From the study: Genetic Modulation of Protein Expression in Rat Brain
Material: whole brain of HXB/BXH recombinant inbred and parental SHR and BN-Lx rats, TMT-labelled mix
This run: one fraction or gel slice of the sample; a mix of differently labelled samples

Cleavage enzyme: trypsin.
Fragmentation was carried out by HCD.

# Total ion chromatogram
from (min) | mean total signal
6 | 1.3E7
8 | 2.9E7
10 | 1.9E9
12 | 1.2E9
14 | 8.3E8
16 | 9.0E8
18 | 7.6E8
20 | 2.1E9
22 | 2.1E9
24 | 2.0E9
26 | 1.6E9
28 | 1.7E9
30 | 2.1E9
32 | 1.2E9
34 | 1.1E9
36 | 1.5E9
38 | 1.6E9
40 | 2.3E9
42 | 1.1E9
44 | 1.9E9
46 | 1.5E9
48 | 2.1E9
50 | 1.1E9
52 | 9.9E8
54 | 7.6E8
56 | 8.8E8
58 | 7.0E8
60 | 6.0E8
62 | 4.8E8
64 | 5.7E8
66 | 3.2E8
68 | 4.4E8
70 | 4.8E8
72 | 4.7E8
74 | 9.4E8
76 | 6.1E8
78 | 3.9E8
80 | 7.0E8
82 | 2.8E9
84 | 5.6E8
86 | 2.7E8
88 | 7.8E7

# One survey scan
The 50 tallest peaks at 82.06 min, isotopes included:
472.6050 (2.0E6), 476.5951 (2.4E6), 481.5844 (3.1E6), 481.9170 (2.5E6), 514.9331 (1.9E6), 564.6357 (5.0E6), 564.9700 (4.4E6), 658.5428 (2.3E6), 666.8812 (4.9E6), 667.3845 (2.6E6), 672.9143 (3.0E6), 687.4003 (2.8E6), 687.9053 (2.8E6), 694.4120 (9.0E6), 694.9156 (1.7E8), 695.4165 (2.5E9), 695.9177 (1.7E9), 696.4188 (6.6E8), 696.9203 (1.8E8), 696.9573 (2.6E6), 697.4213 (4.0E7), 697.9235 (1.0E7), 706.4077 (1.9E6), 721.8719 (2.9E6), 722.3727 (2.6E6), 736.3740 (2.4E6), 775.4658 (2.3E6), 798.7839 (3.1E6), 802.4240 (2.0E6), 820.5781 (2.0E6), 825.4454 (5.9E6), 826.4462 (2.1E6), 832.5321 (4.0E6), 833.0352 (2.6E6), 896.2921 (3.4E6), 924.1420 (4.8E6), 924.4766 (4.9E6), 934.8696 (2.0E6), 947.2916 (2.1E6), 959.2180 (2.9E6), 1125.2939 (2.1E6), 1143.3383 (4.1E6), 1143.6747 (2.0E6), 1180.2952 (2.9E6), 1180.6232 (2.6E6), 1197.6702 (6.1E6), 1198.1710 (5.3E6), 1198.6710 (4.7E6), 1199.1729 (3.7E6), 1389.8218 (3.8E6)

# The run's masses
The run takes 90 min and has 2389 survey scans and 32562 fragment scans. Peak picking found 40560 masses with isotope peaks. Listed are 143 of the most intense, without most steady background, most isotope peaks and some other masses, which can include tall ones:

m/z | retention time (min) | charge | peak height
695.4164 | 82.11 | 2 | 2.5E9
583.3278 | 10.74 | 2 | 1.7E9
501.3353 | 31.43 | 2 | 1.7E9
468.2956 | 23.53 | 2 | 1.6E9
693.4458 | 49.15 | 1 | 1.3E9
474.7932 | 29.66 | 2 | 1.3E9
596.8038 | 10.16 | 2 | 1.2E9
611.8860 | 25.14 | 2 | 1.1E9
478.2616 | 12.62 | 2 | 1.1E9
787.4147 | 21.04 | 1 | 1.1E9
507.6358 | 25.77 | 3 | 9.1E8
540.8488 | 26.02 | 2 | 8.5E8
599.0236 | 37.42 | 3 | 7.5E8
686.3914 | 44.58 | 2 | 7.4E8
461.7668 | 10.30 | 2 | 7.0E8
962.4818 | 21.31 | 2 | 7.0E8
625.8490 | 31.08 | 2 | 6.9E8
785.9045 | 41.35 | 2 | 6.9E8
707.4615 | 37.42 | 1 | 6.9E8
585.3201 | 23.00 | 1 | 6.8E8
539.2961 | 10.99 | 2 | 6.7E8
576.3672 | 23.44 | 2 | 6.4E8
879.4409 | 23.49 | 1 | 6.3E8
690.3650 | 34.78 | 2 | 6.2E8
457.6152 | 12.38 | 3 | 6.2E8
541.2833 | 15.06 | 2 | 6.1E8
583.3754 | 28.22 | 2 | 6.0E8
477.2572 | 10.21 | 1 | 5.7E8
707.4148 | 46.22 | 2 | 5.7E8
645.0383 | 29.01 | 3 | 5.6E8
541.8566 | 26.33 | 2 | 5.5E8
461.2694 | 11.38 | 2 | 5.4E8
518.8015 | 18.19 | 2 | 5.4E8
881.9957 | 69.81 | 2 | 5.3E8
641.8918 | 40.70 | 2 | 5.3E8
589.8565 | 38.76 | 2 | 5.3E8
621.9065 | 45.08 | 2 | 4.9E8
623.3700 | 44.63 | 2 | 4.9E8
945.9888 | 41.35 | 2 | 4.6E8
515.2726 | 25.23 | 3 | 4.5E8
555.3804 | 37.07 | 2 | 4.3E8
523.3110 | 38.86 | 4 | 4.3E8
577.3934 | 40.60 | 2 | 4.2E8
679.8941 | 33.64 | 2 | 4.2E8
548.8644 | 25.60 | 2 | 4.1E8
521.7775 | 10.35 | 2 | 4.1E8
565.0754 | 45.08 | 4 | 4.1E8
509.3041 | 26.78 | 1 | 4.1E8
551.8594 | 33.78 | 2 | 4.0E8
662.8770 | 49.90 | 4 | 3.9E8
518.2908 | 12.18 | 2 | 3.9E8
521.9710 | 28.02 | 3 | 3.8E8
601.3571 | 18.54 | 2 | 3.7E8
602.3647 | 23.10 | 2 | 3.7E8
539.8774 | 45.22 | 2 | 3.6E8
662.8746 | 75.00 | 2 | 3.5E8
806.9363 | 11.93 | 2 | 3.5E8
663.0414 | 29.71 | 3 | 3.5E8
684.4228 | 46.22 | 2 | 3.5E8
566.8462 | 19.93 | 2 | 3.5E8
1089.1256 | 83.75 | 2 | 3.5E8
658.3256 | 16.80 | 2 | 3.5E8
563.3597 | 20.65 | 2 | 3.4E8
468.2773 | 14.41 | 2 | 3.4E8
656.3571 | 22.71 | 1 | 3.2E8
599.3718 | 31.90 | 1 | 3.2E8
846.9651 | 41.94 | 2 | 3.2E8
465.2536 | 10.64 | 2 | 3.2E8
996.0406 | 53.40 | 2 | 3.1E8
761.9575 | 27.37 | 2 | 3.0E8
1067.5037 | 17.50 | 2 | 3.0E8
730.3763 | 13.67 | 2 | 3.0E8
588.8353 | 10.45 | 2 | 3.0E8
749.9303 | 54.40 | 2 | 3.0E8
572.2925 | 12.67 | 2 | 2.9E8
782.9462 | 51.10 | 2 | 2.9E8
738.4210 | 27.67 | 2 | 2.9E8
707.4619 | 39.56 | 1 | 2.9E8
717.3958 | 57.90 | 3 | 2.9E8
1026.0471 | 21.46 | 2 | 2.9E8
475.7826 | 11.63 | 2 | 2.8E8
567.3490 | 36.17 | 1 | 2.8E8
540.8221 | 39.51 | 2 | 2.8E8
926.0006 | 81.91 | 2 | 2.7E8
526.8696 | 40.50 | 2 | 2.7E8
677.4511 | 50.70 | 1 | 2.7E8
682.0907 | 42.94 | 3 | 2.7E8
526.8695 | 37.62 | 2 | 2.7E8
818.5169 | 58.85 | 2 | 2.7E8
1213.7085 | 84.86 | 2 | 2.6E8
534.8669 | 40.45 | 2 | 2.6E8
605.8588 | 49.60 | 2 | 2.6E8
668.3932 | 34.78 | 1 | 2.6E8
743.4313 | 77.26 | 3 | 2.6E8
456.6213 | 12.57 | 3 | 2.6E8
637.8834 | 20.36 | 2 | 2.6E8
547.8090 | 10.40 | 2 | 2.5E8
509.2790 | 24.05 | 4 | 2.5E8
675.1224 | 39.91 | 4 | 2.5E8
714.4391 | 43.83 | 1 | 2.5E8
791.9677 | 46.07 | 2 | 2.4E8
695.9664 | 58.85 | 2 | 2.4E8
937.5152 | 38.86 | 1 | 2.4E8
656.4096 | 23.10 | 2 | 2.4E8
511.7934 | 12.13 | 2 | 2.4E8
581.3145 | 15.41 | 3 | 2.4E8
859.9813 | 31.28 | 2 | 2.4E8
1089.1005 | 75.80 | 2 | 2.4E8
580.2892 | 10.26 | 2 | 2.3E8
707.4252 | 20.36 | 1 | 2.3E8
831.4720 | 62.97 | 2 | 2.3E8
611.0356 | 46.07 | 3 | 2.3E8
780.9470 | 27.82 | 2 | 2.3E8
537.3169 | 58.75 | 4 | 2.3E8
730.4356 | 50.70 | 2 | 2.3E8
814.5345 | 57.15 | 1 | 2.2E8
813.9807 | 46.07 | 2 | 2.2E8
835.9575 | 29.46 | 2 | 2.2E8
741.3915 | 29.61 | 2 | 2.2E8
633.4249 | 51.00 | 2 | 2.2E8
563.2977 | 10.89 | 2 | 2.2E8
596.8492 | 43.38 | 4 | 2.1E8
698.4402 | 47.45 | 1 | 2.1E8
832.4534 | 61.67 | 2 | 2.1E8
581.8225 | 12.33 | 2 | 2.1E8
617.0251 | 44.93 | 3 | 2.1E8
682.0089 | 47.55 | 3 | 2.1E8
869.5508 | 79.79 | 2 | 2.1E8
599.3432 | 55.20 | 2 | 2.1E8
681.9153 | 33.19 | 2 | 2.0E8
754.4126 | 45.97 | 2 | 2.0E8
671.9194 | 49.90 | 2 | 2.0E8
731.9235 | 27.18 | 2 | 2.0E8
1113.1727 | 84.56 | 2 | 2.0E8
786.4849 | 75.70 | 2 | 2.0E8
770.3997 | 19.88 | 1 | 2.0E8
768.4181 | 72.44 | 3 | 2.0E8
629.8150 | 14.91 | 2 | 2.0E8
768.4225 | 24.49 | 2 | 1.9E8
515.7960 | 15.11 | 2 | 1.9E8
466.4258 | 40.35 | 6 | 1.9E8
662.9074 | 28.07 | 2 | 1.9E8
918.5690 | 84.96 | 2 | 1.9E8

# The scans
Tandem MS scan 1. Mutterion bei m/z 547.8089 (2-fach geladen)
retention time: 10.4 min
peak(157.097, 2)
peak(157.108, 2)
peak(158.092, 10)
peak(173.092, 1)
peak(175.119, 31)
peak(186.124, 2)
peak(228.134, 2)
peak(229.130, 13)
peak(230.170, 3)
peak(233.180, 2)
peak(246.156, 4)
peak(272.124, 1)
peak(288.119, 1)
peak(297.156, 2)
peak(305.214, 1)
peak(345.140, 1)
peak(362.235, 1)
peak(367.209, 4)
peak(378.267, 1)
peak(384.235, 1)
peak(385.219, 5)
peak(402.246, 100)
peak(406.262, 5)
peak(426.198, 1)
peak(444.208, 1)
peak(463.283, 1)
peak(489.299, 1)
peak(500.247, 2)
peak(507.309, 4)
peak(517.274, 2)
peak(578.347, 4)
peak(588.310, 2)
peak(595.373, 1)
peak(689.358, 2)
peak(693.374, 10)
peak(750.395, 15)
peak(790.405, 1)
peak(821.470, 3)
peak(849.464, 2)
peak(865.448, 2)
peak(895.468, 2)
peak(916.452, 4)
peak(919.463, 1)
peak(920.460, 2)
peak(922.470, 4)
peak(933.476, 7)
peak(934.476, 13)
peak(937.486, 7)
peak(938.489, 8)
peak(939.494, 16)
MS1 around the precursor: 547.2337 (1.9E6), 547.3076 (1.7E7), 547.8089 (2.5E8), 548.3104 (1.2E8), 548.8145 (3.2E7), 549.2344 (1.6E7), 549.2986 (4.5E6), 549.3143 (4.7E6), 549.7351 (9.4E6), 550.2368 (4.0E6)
Best candidate: [+304.2071]-TTADGVAR
Confidence: secure
Other candidates: -
Protein: Glutamate receptor 3 (Gria3, P19492)
Assignments:
175.119	y1
246.156	y2
402.246	y4
517.274	y5
588.310	y6
689.358	y7
406.262	b1
507.309	b2
578.347	b3
693.374	b4
750.395	b5
849.464	b6
157.108	y1-H2O
158.092	y1-NH3
229.130	y2-NH3
384.235	y4-H2O
385.219	y4-NH3
500.247	y5-NH3
489.299	b2-H2O
378.267	a1
821.470	a6
157.097	int. GV
173.092	int. TA
228.134	int. GVA
272.124	int. DGV
288.119	int. TAD
345.140	int. TADG
305.214	whole tag

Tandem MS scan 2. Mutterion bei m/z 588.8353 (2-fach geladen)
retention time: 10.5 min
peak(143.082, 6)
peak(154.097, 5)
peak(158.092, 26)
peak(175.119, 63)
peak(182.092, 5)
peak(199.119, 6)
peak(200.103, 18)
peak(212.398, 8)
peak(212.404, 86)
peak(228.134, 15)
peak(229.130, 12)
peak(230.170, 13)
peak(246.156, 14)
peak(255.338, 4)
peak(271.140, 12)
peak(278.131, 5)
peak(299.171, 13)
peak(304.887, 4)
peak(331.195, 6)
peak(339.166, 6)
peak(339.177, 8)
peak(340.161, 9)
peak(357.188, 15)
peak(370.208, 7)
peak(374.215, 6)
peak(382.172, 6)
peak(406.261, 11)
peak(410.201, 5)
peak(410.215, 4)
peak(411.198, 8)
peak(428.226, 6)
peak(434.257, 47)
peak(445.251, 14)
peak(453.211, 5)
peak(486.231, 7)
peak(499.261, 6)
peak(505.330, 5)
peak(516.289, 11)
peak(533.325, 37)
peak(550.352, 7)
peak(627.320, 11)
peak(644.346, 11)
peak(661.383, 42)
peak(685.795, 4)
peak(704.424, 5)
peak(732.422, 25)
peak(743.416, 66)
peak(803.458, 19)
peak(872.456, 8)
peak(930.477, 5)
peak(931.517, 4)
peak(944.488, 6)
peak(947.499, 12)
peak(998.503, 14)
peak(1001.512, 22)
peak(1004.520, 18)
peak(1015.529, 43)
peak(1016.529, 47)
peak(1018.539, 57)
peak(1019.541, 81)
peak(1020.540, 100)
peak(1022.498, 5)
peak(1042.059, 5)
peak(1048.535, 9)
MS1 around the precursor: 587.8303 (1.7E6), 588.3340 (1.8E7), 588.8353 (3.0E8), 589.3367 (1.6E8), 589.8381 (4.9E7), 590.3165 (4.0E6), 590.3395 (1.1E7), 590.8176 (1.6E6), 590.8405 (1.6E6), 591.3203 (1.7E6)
Best candidate: [+304.2071]-EVQAAQAR
Confidence: secure
Other candidates: -
Protein: Apolipoprotein E (Apoe, P02650)
Assignments:
175.119	y1
246.156	y2
374.215	y3
445.251	y4
516.289	y5
644.346	y6
743.416	y7
434.257	b1
533.325	b2
661.383	b3
732.422	b4
803.458	b5
931.517	b6
158.092	y1-NH3
229.130	y2-NH3
357.188	y3-NH3
428.226	y4-NH3
499.261	y5-NH3
627.320	y6-NH3
406.261	a1
505.330	a2
704.424	a4
271.140	int. QAA
299.171	int. VQA
370.208	int. VQAA

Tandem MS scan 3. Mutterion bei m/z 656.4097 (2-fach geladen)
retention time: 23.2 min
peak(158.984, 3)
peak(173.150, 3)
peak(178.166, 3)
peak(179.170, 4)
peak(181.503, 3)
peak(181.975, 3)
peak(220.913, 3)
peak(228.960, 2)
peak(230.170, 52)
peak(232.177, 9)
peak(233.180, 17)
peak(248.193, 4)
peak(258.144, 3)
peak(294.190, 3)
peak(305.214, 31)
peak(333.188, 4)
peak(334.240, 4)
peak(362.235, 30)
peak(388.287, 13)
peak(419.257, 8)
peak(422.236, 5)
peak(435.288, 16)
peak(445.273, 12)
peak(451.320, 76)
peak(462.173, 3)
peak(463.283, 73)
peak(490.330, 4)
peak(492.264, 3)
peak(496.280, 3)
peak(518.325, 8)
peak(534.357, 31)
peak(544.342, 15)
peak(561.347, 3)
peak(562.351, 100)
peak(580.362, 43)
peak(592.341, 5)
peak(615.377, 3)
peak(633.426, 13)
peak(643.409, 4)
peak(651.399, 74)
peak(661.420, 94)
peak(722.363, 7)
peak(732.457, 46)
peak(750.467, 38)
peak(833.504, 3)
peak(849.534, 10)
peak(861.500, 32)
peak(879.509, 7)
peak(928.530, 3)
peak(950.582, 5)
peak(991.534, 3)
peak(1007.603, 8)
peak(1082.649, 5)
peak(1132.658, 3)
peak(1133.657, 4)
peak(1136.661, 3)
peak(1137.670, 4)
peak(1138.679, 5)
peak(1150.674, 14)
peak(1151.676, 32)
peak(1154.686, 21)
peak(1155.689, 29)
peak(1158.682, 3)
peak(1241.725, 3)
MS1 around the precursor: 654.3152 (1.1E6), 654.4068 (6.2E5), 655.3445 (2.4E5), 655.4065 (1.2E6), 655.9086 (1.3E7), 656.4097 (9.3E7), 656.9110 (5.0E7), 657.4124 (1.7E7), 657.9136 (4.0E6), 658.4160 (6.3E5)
Best candidate: [+304.2071]-GTVVAEK[+304.2071]
Confidence: secure
Other candidates: -
Protein: Coronin-1A (Coro1a, Q91ZN1)
Assignments:
451.320	y1
580.362	y2
651.399	y3
750.467	y4
849.534	y5
950.582	y6
362.235	b1
463.283	b2
562.351	b3
661.420	b4
732.457	b5
861.500	b6
445.273	b2-H2O
544.342	b3-H2O
643.409	b4-H2O
334.240	a1
435.288	a2
534.357	a3
633.426	a4
833.504	a6
305.214	whole tag

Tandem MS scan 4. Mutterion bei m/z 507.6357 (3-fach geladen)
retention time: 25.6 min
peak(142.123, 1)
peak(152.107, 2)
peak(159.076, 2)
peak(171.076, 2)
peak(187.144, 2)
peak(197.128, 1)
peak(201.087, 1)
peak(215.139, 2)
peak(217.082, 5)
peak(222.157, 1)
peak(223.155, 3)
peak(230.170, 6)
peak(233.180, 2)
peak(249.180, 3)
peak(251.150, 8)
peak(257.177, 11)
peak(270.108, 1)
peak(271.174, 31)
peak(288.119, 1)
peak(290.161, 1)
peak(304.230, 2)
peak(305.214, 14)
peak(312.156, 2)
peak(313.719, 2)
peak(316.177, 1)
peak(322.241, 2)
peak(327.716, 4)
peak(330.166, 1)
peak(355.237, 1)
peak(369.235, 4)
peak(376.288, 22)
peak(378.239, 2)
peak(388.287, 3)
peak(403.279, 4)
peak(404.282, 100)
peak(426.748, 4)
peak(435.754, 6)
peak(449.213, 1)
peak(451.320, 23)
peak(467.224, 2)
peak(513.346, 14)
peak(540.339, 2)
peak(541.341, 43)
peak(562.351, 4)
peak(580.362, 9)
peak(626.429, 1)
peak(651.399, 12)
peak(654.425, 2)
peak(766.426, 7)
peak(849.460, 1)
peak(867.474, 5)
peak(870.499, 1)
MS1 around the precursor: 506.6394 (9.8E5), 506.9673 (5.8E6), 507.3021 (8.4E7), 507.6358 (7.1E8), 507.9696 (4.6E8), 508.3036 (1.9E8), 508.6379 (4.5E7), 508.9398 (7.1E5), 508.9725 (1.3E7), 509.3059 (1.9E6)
Best candidate: [+304.2071]-VHLTDAEK[+304.2071]
Confidence: secure
Other candidates: -
Protein: Hemoglobin subunit beta-2 (P11517) (or a close relative)
Assignments:
451.320	y1
580.362	y2
651.399	y3
766.426	y4
867.474	y5
404.282	b1
541.341	b2
271.174	b2++
654.425	b3
327.716	b3++
378.239	b4++
870.499	b5
435.754	b5++
562.351	y2-H2O
849.460	y5-H2O
369.235	b4-H2O++
426.748	b5-H2O++
376.288	a1
513.346	a2
626.429	a3
187.144	int. LT-CO
197.128	int. LT-H2O
201.087	int. AE
215.139	int. LT
217.082	int. TD
223.155	int. HL-CO
251.150	int. HL
270.108	int. TDA-H2O
288.119	int. TDA
312.156	int. LTD-H2O
330.166	int. LTD
467.224	int. HLTD
305.214	whole tag

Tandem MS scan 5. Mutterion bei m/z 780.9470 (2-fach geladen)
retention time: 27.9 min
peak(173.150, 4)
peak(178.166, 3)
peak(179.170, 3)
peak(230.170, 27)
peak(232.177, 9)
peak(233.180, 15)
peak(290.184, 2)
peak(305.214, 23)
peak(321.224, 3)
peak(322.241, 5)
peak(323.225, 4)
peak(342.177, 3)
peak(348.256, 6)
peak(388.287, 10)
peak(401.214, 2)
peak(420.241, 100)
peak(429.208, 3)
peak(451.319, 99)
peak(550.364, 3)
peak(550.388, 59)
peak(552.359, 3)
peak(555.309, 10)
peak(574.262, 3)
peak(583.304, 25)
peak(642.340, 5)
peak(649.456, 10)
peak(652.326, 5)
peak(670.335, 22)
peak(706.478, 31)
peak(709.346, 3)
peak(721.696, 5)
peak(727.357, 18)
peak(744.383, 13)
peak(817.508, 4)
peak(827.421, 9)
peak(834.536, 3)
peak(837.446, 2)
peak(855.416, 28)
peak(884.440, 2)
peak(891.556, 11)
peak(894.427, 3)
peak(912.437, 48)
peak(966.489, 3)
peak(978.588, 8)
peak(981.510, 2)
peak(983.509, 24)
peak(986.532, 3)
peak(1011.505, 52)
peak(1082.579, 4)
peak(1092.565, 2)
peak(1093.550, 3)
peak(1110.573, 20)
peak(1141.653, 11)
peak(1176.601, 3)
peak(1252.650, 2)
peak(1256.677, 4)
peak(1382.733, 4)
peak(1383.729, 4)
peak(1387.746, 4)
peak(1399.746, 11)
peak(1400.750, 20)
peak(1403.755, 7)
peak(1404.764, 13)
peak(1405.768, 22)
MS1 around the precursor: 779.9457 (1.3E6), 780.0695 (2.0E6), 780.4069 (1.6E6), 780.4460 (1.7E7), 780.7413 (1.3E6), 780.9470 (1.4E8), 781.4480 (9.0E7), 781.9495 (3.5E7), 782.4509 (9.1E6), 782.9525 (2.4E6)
Best candidate: [+304.2071]-DYSGQGVVK[+304.2071]
Confidence: secure
Other candidates: -
Protein: WD repeat-containing protein 1 (Wdr1, Q5RKI0)
Assignments:
451.319	y1
550.388	y2
649.456	y3
706.478	y4
834.536	y5
891.556	y6
978.588	y7
1141.653	y8
420.241	b1
583.304	b2
670.335	b3
727.357	b4
855.416	b5
912.437	b6
1011.505	b7
1110.573	b8
817.508	y5-NH3
652.326	b3-H2O
709.346	b4-H2O
894.427	b6-H2O
1092.565	b8-H2O
1093.550	b8-NH3
555.309	a2
642.340	a3
827.421	a5
884.440	a6
983.509	a7
1082.579	a8
342.177	int. GQGV
305.214	whole tag

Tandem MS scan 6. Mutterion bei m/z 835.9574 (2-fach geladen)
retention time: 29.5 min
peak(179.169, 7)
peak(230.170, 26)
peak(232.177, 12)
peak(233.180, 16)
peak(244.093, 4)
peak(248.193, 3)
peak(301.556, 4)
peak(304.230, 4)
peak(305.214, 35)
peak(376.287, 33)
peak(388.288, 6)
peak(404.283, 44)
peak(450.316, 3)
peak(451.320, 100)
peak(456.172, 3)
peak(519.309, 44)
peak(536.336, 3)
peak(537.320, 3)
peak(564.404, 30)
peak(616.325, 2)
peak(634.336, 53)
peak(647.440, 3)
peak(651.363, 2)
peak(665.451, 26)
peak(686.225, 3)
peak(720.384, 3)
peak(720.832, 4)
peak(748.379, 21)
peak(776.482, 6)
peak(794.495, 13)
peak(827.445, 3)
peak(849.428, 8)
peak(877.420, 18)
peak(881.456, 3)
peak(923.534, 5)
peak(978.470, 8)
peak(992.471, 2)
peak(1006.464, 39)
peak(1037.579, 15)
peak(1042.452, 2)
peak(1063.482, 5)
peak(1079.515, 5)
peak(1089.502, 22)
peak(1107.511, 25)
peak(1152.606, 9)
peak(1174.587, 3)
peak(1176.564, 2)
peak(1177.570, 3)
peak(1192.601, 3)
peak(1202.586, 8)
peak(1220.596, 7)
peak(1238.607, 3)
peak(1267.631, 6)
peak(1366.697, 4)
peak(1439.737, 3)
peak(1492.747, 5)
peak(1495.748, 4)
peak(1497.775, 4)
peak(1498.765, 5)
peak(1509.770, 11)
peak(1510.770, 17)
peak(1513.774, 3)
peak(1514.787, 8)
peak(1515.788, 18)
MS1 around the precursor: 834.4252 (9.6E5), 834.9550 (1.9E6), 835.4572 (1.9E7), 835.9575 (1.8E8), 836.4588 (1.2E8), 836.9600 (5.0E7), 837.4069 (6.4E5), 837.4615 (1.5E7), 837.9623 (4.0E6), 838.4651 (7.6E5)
Best candidate: [+304.2071]-VDDNEETIK[+304.2071]
Confidence: secure
Other candidates: -
Protein: Adenylate kinase isoenzyme 1 (Ak1, P39069)
Assignments:
451.320	y1
564.404	y2
665.451	y3
794.495	y4
923.534	y5
1037.579	y6
1152.606	y7
1267.631	y8
404.283	b1
519.309	b2
634.336	b3
748.379	b4
877.420	b5
1006.464	b6
1107.511	b7
1220.596	b8
647.440	y3-H2O
776.482	y4-H2O
616.325	b3-H2O
1089.502	b7-H2O
1202.586	b8-H2O
376.287	a1
720.384	a4
849.428	a5
978.470	a6
1079.515	a7
1192.601	a8
827.445	precursor-NH3++
244.093	int. NE
305.214	whole tag

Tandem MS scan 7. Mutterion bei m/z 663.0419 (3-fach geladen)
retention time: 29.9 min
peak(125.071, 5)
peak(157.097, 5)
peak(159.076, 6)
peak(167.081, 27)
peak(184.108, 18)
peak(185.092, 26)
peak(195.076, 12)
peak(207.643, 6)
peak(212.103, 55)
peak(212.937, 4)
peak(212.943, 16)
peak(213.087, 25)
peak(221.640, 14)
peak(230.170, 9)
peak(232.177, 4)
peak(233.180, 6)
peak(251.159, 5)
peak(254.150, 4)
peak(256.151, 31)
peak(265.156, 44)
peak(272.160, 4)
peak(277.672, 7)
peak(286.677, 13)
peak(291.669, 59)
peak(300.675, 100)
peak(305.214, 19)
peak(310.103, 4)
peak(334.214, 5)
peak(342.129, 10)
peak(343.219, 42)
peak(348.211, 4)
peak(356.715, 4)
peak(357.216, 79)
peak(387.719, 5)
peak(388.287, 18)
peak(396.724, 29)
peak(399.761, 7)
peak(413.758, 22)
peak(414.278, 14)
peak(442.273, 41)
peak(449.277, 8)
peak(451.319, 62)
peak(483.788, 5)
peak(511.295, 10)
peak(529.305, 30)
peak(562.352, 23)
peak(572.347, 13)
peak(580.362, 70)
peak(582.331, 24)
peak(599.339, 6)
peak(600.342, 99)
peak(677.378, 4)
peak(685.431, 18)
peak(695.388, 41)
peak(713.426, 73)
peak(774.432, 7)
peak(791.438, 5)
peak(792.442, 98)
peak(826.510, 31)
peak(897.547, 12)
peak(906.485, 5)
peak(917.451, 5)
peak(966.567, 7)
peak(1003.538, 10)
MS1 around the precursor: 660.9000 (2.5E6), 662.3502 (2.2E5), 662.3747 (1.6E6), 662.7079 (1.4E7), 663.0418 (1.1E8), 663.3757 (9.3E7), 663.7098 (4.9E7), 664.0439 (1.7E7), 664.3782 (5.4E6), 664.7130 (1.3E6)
Best candidate: [+304.2071]-HSAILASPNPDEK[+304.2071]
Confidence: secure
Other candidates: -
Protein: Syntaxin-1A (Stx1a, P32851)
Assignments:
451.319	y1
580.362	y2
695.388	y3
792.442	y4
396.724	y4++
906.485	y5
1003.538	y6
442.273	b1
221.640	b1++
529.305	b2
265.156	b2++
600.342	b3
300.675	b3++
713.426	b4
357.216	b4++
826.510	b5
413.758	b5++
897.547	b6
449.277	b6++
562.352	y2-H2O
677.378	y3-H2O
774.432	y4-H2O
387.719	y4-H2O++
511.295	b2-H2O
256.151	b2-H2O++
582.331	b3-H2O
291.669	b3-H2O++
348.211	b4-H2O++
966.567	b7-H2O
483.788	b7-H2O++
414.278	a1
572.347	a3
685.431	a4
157.097	int. SP-CO
159.076	int. SA
167.081	int. SP-H2O
184.108	int. PN-CO
185.092	int. SP
212.103	int. PN
213.087	int. PD
254.150	int. SAI-H2O
272.160	int. SAI
342.129	int. PDE
305.214	whole tag

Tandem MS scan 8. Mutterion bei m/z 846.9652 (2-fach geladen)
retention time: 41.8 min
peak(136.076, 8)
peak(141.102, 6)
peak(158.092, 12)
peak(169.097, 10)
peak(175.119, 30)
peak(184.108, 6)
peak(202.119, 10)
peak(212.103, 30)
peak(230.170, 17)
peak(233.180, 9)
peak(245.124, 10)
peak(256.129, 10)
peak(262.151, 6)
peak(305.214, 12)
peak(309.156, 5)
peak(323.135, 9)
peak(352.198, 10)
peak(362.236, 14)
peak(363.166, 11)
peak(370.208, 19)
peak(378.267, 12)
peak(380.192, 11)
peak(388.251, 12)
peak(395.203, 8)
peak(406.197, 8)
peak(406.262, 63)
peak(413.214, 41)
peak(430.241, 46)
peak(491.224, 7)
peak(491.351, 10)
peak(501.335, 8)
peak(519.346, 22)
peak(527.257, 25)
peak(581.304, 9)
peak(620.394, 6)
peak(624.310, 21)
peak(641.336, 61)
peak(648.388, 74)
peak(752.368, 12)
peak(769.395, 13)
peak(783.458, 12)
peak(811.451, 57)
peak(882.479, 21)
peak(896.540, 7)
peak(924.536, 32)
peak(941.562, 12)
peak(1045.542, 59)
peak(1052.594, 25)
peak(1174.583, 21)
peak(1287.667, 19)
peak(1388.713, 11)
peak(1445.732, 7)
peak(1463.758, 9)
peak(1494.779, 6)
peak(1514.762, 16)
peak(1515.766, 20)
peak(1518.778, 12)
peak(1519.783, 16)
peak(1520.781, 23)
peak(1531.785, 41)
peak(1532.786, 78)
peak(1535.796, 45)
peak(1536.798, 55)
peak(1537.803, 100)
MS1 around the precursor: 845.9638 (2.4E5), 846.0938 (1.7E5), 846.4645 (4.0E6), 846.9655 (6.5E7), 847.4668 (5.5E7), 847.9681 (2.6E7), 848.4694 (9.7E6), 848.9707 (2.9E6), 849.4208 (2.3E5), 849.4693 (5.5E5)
Best candidate: [+304.2071]-TIEYLQPNPASR
Confidence: secure
Other candidates: -
Protein: Endophilin-A2 (Sh3gl1, O35964) (or a close relative)
Assignments:
175.119	y1
262.151	y2
430.241	y4
641.336	y6
769.395	y7
882.479	y8
1045.542	y9
1174.583	y10
1287.667	y11
406.262	b1
519.346	b2
648.388	b3
811.451	b4
924.536	b5
1052.594	b6
158.092	y1-NH3
245.124	y2-NH3
413.214	y4-NH3
527.257	y5-NH3
624.310	y6-NH3
752.368	y7-NH3
501.335	b2-H2O
378.267	a1
491.351	a2
620.394	a3
783.458	a4
896.540	a5
141.102	int. PA-CO
169.097	int. PA
184.108	int. PN-CO
212.103	int. PN
256.129	int. PAS
309.156	int. PNP
380.192	int. PNPA
406.197	int. IEY
136.076	Y immonium
305.214	whole tag

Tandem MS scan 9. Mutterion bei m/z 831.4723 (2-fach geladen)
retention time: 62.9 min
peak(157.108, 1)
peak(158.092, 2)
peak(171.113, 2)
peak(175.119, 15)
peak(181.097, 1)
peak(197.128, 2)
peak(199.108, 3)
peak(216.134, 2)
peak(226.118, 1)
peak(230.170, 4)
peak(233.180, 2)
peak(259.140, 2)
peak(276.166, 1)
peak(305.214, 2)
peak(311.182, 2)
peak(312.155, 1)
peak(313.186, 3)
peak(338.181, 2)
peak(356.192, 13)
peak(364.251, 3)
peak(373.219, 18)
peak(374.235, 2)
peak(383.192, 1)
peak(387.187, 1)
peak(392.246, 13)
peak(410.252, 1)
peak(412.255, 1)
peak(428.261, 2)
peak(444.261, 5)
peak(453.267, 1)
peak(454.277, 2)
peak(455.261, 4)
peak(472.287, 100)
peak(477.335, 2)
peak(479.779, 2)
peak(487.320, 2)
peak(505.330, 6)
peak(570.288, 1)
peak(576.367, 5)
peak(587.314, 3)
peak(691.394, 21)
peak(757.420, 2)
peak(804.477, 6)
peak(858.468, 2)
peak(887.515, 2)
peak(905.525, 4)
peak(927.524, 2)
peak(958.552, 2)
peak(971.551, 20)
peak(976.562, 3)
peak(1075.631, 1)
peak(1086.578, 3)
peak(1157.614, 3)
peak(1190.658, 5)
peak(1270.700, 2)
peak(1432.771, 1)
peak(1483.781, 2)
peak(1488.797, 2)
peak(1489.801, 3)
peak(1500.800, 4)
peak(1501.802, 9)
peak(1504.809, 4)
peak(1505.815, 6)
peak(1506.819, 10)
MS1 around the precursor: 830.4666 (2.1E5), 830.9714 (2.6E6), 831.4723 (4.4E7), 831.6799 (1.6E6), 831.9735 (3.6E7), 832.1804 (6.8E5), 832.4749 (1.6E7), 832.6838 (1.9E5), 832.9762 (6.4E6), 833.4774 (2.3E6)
Best candidate: [+304.2071]-SLADLTAVDVPTR
Confidence: secure
Other candidates: -
Protein: NADH dehydrogenase [ubiquinone] iron-sulfur protein 3, mitochondrial (Ndufs3, D3ZG43)
Assignments:
175.119	y1
276.166	y2
373.219	y3
472.287	y4
587.314	y5
757.420	y7
858.468	y8
971.551	y9
1086.578	y10
1157.614	y11
1270.700	y12
392.246	b1
505.330	b2
576.367	b3
691.394	b4
804.477	b5
905.525	b6
976.562	b7
1075.631	b8
1190.658	b9
157.108	y1-H2O
158.092	y1-NH3
259.140	y2-NH3
356.192	y3-NH3
454.277	y4-H2O
455.261	y4-NH3
570.288	y5-NH3
487.320	b2-H2O
887.515	b6-H2O
958.552	b7-H2O
364.251	a1
477.335	a2
171.113	int. AV
181.097	int. PT-H2O
197.128	int. VP
199.108	int. PT
312.155	int. DVP
387.187	int. TAVD
305.214	whole tag

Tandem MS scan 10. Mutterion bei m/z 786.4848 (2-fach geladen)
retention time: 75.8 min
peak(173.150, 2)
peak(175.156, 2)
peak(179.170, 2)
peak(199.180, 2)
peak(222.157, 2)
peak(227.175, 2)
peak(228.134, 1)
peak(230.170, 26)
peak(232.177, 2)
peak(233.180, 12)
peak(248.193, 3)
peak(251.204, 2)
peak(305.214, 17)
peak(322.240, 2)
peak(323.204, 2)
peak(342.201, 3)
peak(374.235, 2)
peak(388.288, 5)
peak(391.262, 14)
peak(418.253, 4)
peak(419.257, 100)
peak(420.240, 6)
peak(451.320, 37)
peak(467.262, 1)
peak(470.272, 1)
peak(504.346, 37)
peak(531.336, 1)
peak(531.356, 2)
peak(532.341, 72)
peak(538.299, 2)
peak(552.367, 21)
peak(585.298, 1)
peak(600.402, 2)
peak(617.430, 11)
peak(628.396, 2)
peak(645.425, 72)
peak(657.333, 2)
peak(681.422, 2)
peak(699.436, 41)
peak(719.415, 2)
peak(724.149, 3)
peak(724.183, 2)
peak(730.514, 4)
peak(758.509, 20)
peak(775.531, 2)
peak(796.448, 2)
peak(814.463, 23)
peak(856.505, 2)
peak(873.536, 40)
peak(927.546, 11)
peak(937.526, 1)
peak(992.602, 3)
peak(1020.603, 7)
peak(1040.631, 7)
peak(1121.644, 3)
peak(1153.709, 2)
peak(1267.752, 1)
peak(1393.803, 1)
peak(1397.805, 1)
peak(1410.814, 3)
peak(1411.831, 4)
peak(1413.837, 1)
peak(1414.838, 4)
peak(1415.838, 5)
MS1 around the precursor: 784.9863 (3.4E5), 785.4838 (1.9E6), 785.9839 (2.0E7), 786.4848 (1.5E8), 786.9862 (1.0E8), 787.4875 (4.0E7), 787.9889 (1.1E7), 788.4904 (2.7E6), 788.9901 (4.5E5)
Best candidate: [+304.2071]-NILIDFTK[+304.2071]
Confidence: secure
Other candidates: -
Protein: Hexokinase-1 (Hk1, P05708) (or a close relative)
Assignments:
451.320	y1
552.367	y2
699.436	y3
814.463	y4
927.546	y5
1040.631	y6
1153.709	y7
419.257	b1
532.341	b2
645.425	b3
758.509	b4
873.536	b5
1020.603	b6
1121.644	b7
681.422	y3-H2O
796.448	y4-H2O
628.396	b3-NH3
856.505	b5-NH3
391.262	a1
504.346	a2
617.430	a3
730.514	a4
199.180	int. IL-CO
227.175	int. IL
342.201	int. LID
305.214	whole tag

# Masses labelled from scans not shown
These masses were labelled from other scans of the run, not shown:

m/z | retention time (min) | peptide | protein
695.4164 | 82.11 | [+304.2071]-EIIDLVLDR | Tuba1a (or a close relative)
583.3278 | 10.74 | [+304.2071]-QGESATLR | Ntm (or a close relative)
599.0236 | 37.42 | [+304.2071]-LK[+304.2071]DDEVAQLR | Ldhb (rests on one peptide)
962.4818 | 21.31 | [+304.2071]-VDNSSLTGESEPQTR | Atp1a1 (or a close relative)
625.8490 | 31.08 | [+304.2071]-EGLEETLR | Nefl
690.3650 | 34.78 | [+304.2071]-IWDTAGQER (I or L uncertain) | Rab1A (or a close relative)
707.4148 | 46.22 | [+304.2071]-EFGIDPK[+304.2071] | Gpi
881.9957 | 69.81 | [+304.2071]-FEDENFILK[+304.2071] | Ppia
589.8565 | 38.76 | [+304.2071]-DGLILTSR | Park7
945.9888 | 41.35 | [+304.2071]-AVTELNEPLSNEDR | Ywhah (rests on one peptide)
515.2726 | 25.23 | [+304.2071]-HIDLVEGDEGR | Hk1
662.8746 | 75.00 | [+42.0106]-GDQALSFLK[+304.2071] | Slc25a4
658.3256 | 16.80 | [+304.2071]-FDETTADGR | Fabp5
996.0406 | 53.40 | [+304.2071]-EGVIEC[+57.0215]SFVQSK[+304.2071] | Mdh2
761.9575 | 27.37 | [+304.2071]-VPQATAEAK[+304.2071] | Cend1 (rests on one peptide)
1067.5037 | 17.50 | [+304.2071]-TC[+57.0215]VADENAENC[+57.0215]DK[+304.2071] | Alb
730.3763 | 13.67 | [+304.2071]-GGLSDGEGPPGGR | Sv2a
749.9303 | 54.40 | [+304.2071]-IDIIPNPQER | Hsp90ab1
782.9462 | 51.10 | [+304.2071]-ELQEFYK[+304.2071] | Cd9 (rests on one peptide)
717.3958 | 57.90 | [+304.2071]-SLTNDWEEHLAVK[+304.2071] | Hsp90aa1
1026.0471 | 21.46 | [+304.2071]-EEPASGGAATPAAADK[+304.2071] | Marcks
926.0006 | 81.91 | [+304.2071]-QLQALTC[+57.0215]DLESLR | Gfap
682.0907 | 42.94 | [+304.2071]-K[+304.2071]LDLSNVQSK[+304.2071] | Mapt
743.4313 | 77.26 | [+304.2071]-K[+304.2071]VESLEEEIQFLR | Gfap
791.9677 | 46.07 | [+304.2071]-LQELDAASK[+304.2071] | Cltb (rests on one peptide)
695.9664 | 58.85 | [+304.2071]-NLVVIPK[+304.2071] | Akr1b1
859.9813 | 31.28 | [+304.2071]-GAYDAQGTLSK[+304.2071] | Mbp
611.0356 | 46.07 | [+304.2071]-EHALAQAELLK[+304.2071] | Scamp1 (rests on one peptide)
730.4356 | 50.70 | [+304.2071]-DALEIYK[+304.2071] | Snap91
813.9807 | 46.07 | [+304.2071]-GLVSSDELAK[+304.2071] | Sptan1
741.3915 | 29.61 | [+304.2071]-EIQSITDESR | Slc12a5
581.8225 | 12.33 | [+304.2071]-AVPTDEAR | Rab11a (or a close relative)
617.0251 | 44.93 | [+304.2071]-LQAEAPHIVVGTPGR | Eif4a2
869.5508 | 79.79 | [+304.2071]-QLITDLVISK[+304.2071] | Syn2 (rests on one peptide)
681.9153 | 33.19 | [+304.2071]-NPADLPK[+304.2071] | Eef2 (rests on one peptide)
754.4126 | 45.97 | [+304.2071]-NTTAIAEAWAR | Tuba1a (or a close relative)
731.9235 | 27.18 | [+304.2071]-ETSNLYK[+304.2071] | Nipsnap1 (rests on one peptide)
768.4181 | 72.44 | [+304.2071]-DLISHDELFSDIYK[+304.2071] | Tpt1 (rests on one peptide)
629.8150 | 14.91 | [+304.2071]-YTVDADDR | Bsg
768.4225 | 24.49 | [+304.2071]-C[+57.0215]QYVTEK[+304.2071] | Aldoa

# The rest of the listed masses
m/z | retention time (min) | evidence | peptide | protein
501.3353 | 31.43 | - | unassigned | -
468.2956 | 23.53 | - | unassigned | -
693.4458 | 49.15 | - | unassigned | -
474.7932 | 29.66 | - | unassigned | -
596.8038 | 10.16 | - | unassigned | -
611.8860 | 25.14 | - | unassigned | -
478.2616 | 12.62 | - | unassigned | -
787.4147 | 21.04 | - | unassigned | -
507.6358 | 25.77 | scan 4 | [+304.2071]-VHLTDAEK[+304.2071] | Hemoglobin subunit beta-2 (P11517) (or a close relative)
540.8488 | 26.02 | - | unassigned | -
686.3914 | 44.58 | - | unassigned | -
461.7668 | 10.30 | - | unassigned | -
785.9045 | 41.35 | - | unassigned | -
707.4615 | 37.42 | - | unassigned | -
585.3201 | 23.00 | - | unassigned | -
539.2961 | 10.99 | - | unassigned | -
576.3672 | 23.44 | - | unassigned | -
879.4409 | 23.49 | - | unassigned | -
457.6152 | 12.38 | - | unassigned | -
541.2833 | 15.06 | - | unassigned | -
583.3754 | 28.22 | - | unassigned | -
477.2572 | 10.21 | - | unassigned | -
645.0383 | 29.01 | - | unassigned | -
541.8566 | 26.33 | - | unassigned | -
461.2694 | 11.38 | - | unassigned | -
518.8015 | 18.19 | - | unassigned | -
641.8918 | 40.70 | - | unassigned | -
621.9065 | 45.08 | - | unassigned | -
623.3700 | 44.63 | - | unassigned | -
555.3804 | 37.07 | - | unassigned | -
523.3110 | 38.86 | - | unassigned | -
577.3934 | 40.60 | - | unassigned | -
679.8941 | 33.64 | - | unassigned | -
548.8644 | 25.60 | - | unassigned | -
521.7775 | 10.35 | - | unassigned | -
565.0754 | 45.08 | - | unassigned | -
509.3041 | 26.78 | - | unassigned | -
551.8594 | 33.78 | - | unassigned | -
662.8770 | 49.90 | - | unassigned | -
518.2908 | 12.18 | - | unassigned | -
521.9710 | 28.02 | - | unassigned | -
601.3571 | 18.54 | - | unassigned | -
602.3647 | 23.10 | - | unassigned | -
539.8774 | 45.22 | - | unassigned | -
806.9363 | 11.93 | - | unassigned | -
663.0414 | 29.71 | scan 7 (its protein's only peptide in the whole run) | [+304.2071]-HSAILASPNPDEK[+304.2071] | Stx1a (rests on one peptide)
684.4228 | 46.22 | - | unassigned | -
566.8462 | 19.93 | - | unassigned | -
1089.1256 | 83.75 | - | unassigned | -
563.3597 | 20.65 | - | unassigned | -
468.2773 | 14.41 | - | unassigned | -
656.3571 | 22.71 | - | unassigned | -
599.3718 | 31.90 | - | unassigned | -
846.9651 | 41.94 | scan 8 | [+304.2071]-TIEYLQPNPASR | Sh3gl1 (or a close relative)
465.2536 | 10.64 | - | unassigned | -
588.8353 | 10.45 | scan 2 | [+304.2071]-EVQAAQAR | Apoe
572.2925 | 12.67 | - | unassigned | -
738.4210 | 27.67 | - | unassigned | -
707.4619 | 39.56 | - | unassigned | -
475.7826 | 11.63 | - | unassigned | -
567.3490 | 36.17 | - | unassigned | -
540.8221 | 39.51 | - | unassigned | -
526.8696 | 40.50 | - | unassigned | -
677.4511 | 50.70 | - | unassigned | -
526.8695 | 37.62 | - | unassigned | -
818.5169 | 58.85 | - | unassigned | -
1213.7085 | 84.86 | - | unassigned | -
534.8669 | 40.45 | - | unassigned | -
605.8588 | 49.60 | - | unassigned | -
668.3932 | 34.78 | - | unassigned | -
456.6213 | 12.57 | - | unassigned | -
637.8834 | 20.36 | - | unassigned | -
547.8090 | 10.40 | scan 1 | [+304.2071]-TTADGVAR | Gria3
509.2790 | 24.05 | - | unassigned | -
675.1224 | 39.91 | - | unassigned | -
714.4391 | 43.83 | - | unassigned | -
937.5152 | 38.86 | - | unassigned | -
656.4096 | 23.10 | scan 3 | [+304.2071]-GTVVAEK[+304.2071] | Coro1a
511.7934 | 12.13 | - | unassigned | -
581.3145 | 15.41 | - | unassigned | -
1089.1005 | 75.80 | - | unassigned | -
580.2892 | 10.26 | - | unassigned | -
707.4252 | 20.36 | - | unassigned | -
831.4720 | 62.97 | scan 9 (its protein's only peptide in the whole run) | [+304.2071]-SLADLTAVDVPTR | Ndufs3 (rests on one peptide)
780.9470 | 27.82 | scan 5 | [+304.2071]-DYSGQGVVK[+304.2071] | Wdr1
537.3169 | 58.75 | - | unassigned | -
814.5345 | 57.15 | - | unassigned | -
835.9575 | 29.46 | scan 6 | [+304.2071]-VDDNEETIK[+304.2071] | Ak1
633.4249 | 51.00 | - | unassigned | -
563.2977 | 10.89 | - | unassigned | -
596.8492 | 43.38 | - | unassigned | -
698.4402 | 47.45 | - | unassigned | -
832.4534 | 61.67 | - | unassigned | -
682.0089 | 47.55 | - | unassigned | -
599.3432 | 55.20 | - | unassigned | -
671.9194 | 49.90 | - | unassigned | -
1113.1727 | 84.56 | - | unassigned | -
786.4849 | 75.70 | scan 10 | [+304.2071]-NILIDFTK[+304.2071] | Hk1 (or a close relative)
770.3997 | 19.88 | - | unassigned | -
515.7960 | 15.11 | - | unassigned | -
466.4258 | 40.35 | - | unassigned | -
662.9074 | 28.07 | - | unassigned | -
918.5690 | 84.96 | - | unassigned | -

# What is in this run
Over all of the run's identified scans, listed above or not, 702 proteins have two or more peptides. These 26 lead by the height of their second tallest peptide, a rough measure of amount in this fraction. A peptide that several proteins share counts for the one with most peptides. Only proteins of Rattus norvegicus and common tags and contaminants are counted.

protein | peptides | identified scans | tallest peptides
Glial fibrillary acidic protein (Gfap, P47819) | 8 | 24 | 2.7E8 2.6E8 4.2E7
Tubulin alpha-1A chain (Tuba1a, P68370) (or a close relative) | 16 | 45 | 2.5E9 2.0E8 1.8E8
Hexokinase-1 (Hk1, P05708) | 6 | 23 | 4.5E8 2.0E8 1.5E8
Parkinson disease protein 7 homolog (Park7, O88767) | 3 | 7 | 5.3E8 1.8E8 6.5E5
Clathrin heavy chain 1 (Cltc, P11442) | 7 | 11 | 2.9E8 1.7E8 4.6E6
Eukaryotic initiation factor 4A-II (Eif4a2, Q5RKI1) | 4 | 10 | 2.1E8 1.1E8 7.6E6
Hemoglobin subunit beta-2 (P11517) (or a close relative) | 3 | 21 | 9.1E8 1.0E8 5.3E6
Heat shock protein HSP 90-beta (Hsp90ab1, P34058) | 3 | 13 | 3.0E8 9.9E7 1.1E6
Glucose-6-phosphate isomerase (Gpi, Q6P6V0) | 4 | 6 | 5.7E8 9.8E7 2.9E7
Spectrin alpha chain, non-erythrocytic 1 (Sptan1, P16086) | 17 | 37 | 2.2E8 9.7E7 5.8E7
Spectrin beta chain (Sptbn1, A6JQC5) | 18 | 43 | 1.2E8 9.5E7 7.5E7
Apolipoprotein E (Apoe, P02650) | 3 | 6 | 3.0E8 8.9E7 0
Microtubule-associated protein 1B (Map1b, P15205) | 10 | 21 | 1.4E8 8.6E7 1.1E7
Dihydropyrimidinase-related protein 1 (Crmp1, A0A8I6A2Y7) | 4 | 12 | 1.0E8 8.3E7 4.0E6
Microtubule-associated protein tau (Mapt, P19332) | 2 | 7 | 2.7E8 8.1E7
Creatine kinase U-type, mitochondrial (Ckmt1, P25809) | 5 | 17 | 1.1E8 8.0E7 3.1E6
Aldo-keto reductase family 1 member B1 (Akr1b1, P07943) | 4 | 6 | 2.4E8 6.8E7 5.9E6
Isocitrate dehydrogenase [NAD] subunit alpha, mitochondrial (Idh3a, Q99NA5) | 2 | 4 | 8.8E7 6.8E7
Cytoplasmic dynein 1 heavy chain 1 (Dync1h1, P38650) | 17 | 24 | 1.3E8 6.7E7 1.3E7
Microtubule-associated protein 1A (Map1a, P34926) | 9 | 14 | 7.8E7 6.7E7 6.6E6
Heterogeneous nuclear ribonucleoprotein A1 (Hnrnpa1, P04256) | 4 | 10 | 1.1E8 6.2E7 1.5E7
Synaptotagmin-1 (Syt1, P21707) | 3 | 11 | 1.0E8 5.5E7 0
Sodium/potassium-transporting ATPase subunit alpha-1 (Atp1a1, P06685) | 13 | 38 | 7.0E8 5.3E7 4.5E7
Sodium/potassium-transporting ATPase subunit alpha-2 (Atp1a2, P06686) | 5 | 10 | 1.5E8 5.3E7 1.1E7
Endophilin-B2 (Sh3glb2, Q5PPJ9) | 4 | 6 | 1.1E8 5.1E7 4.6E6
ADP/ATP translocase 1 (Slc25a4, Q05962) | 3 | 15 | 3.5E8 5.0E7 3.7E5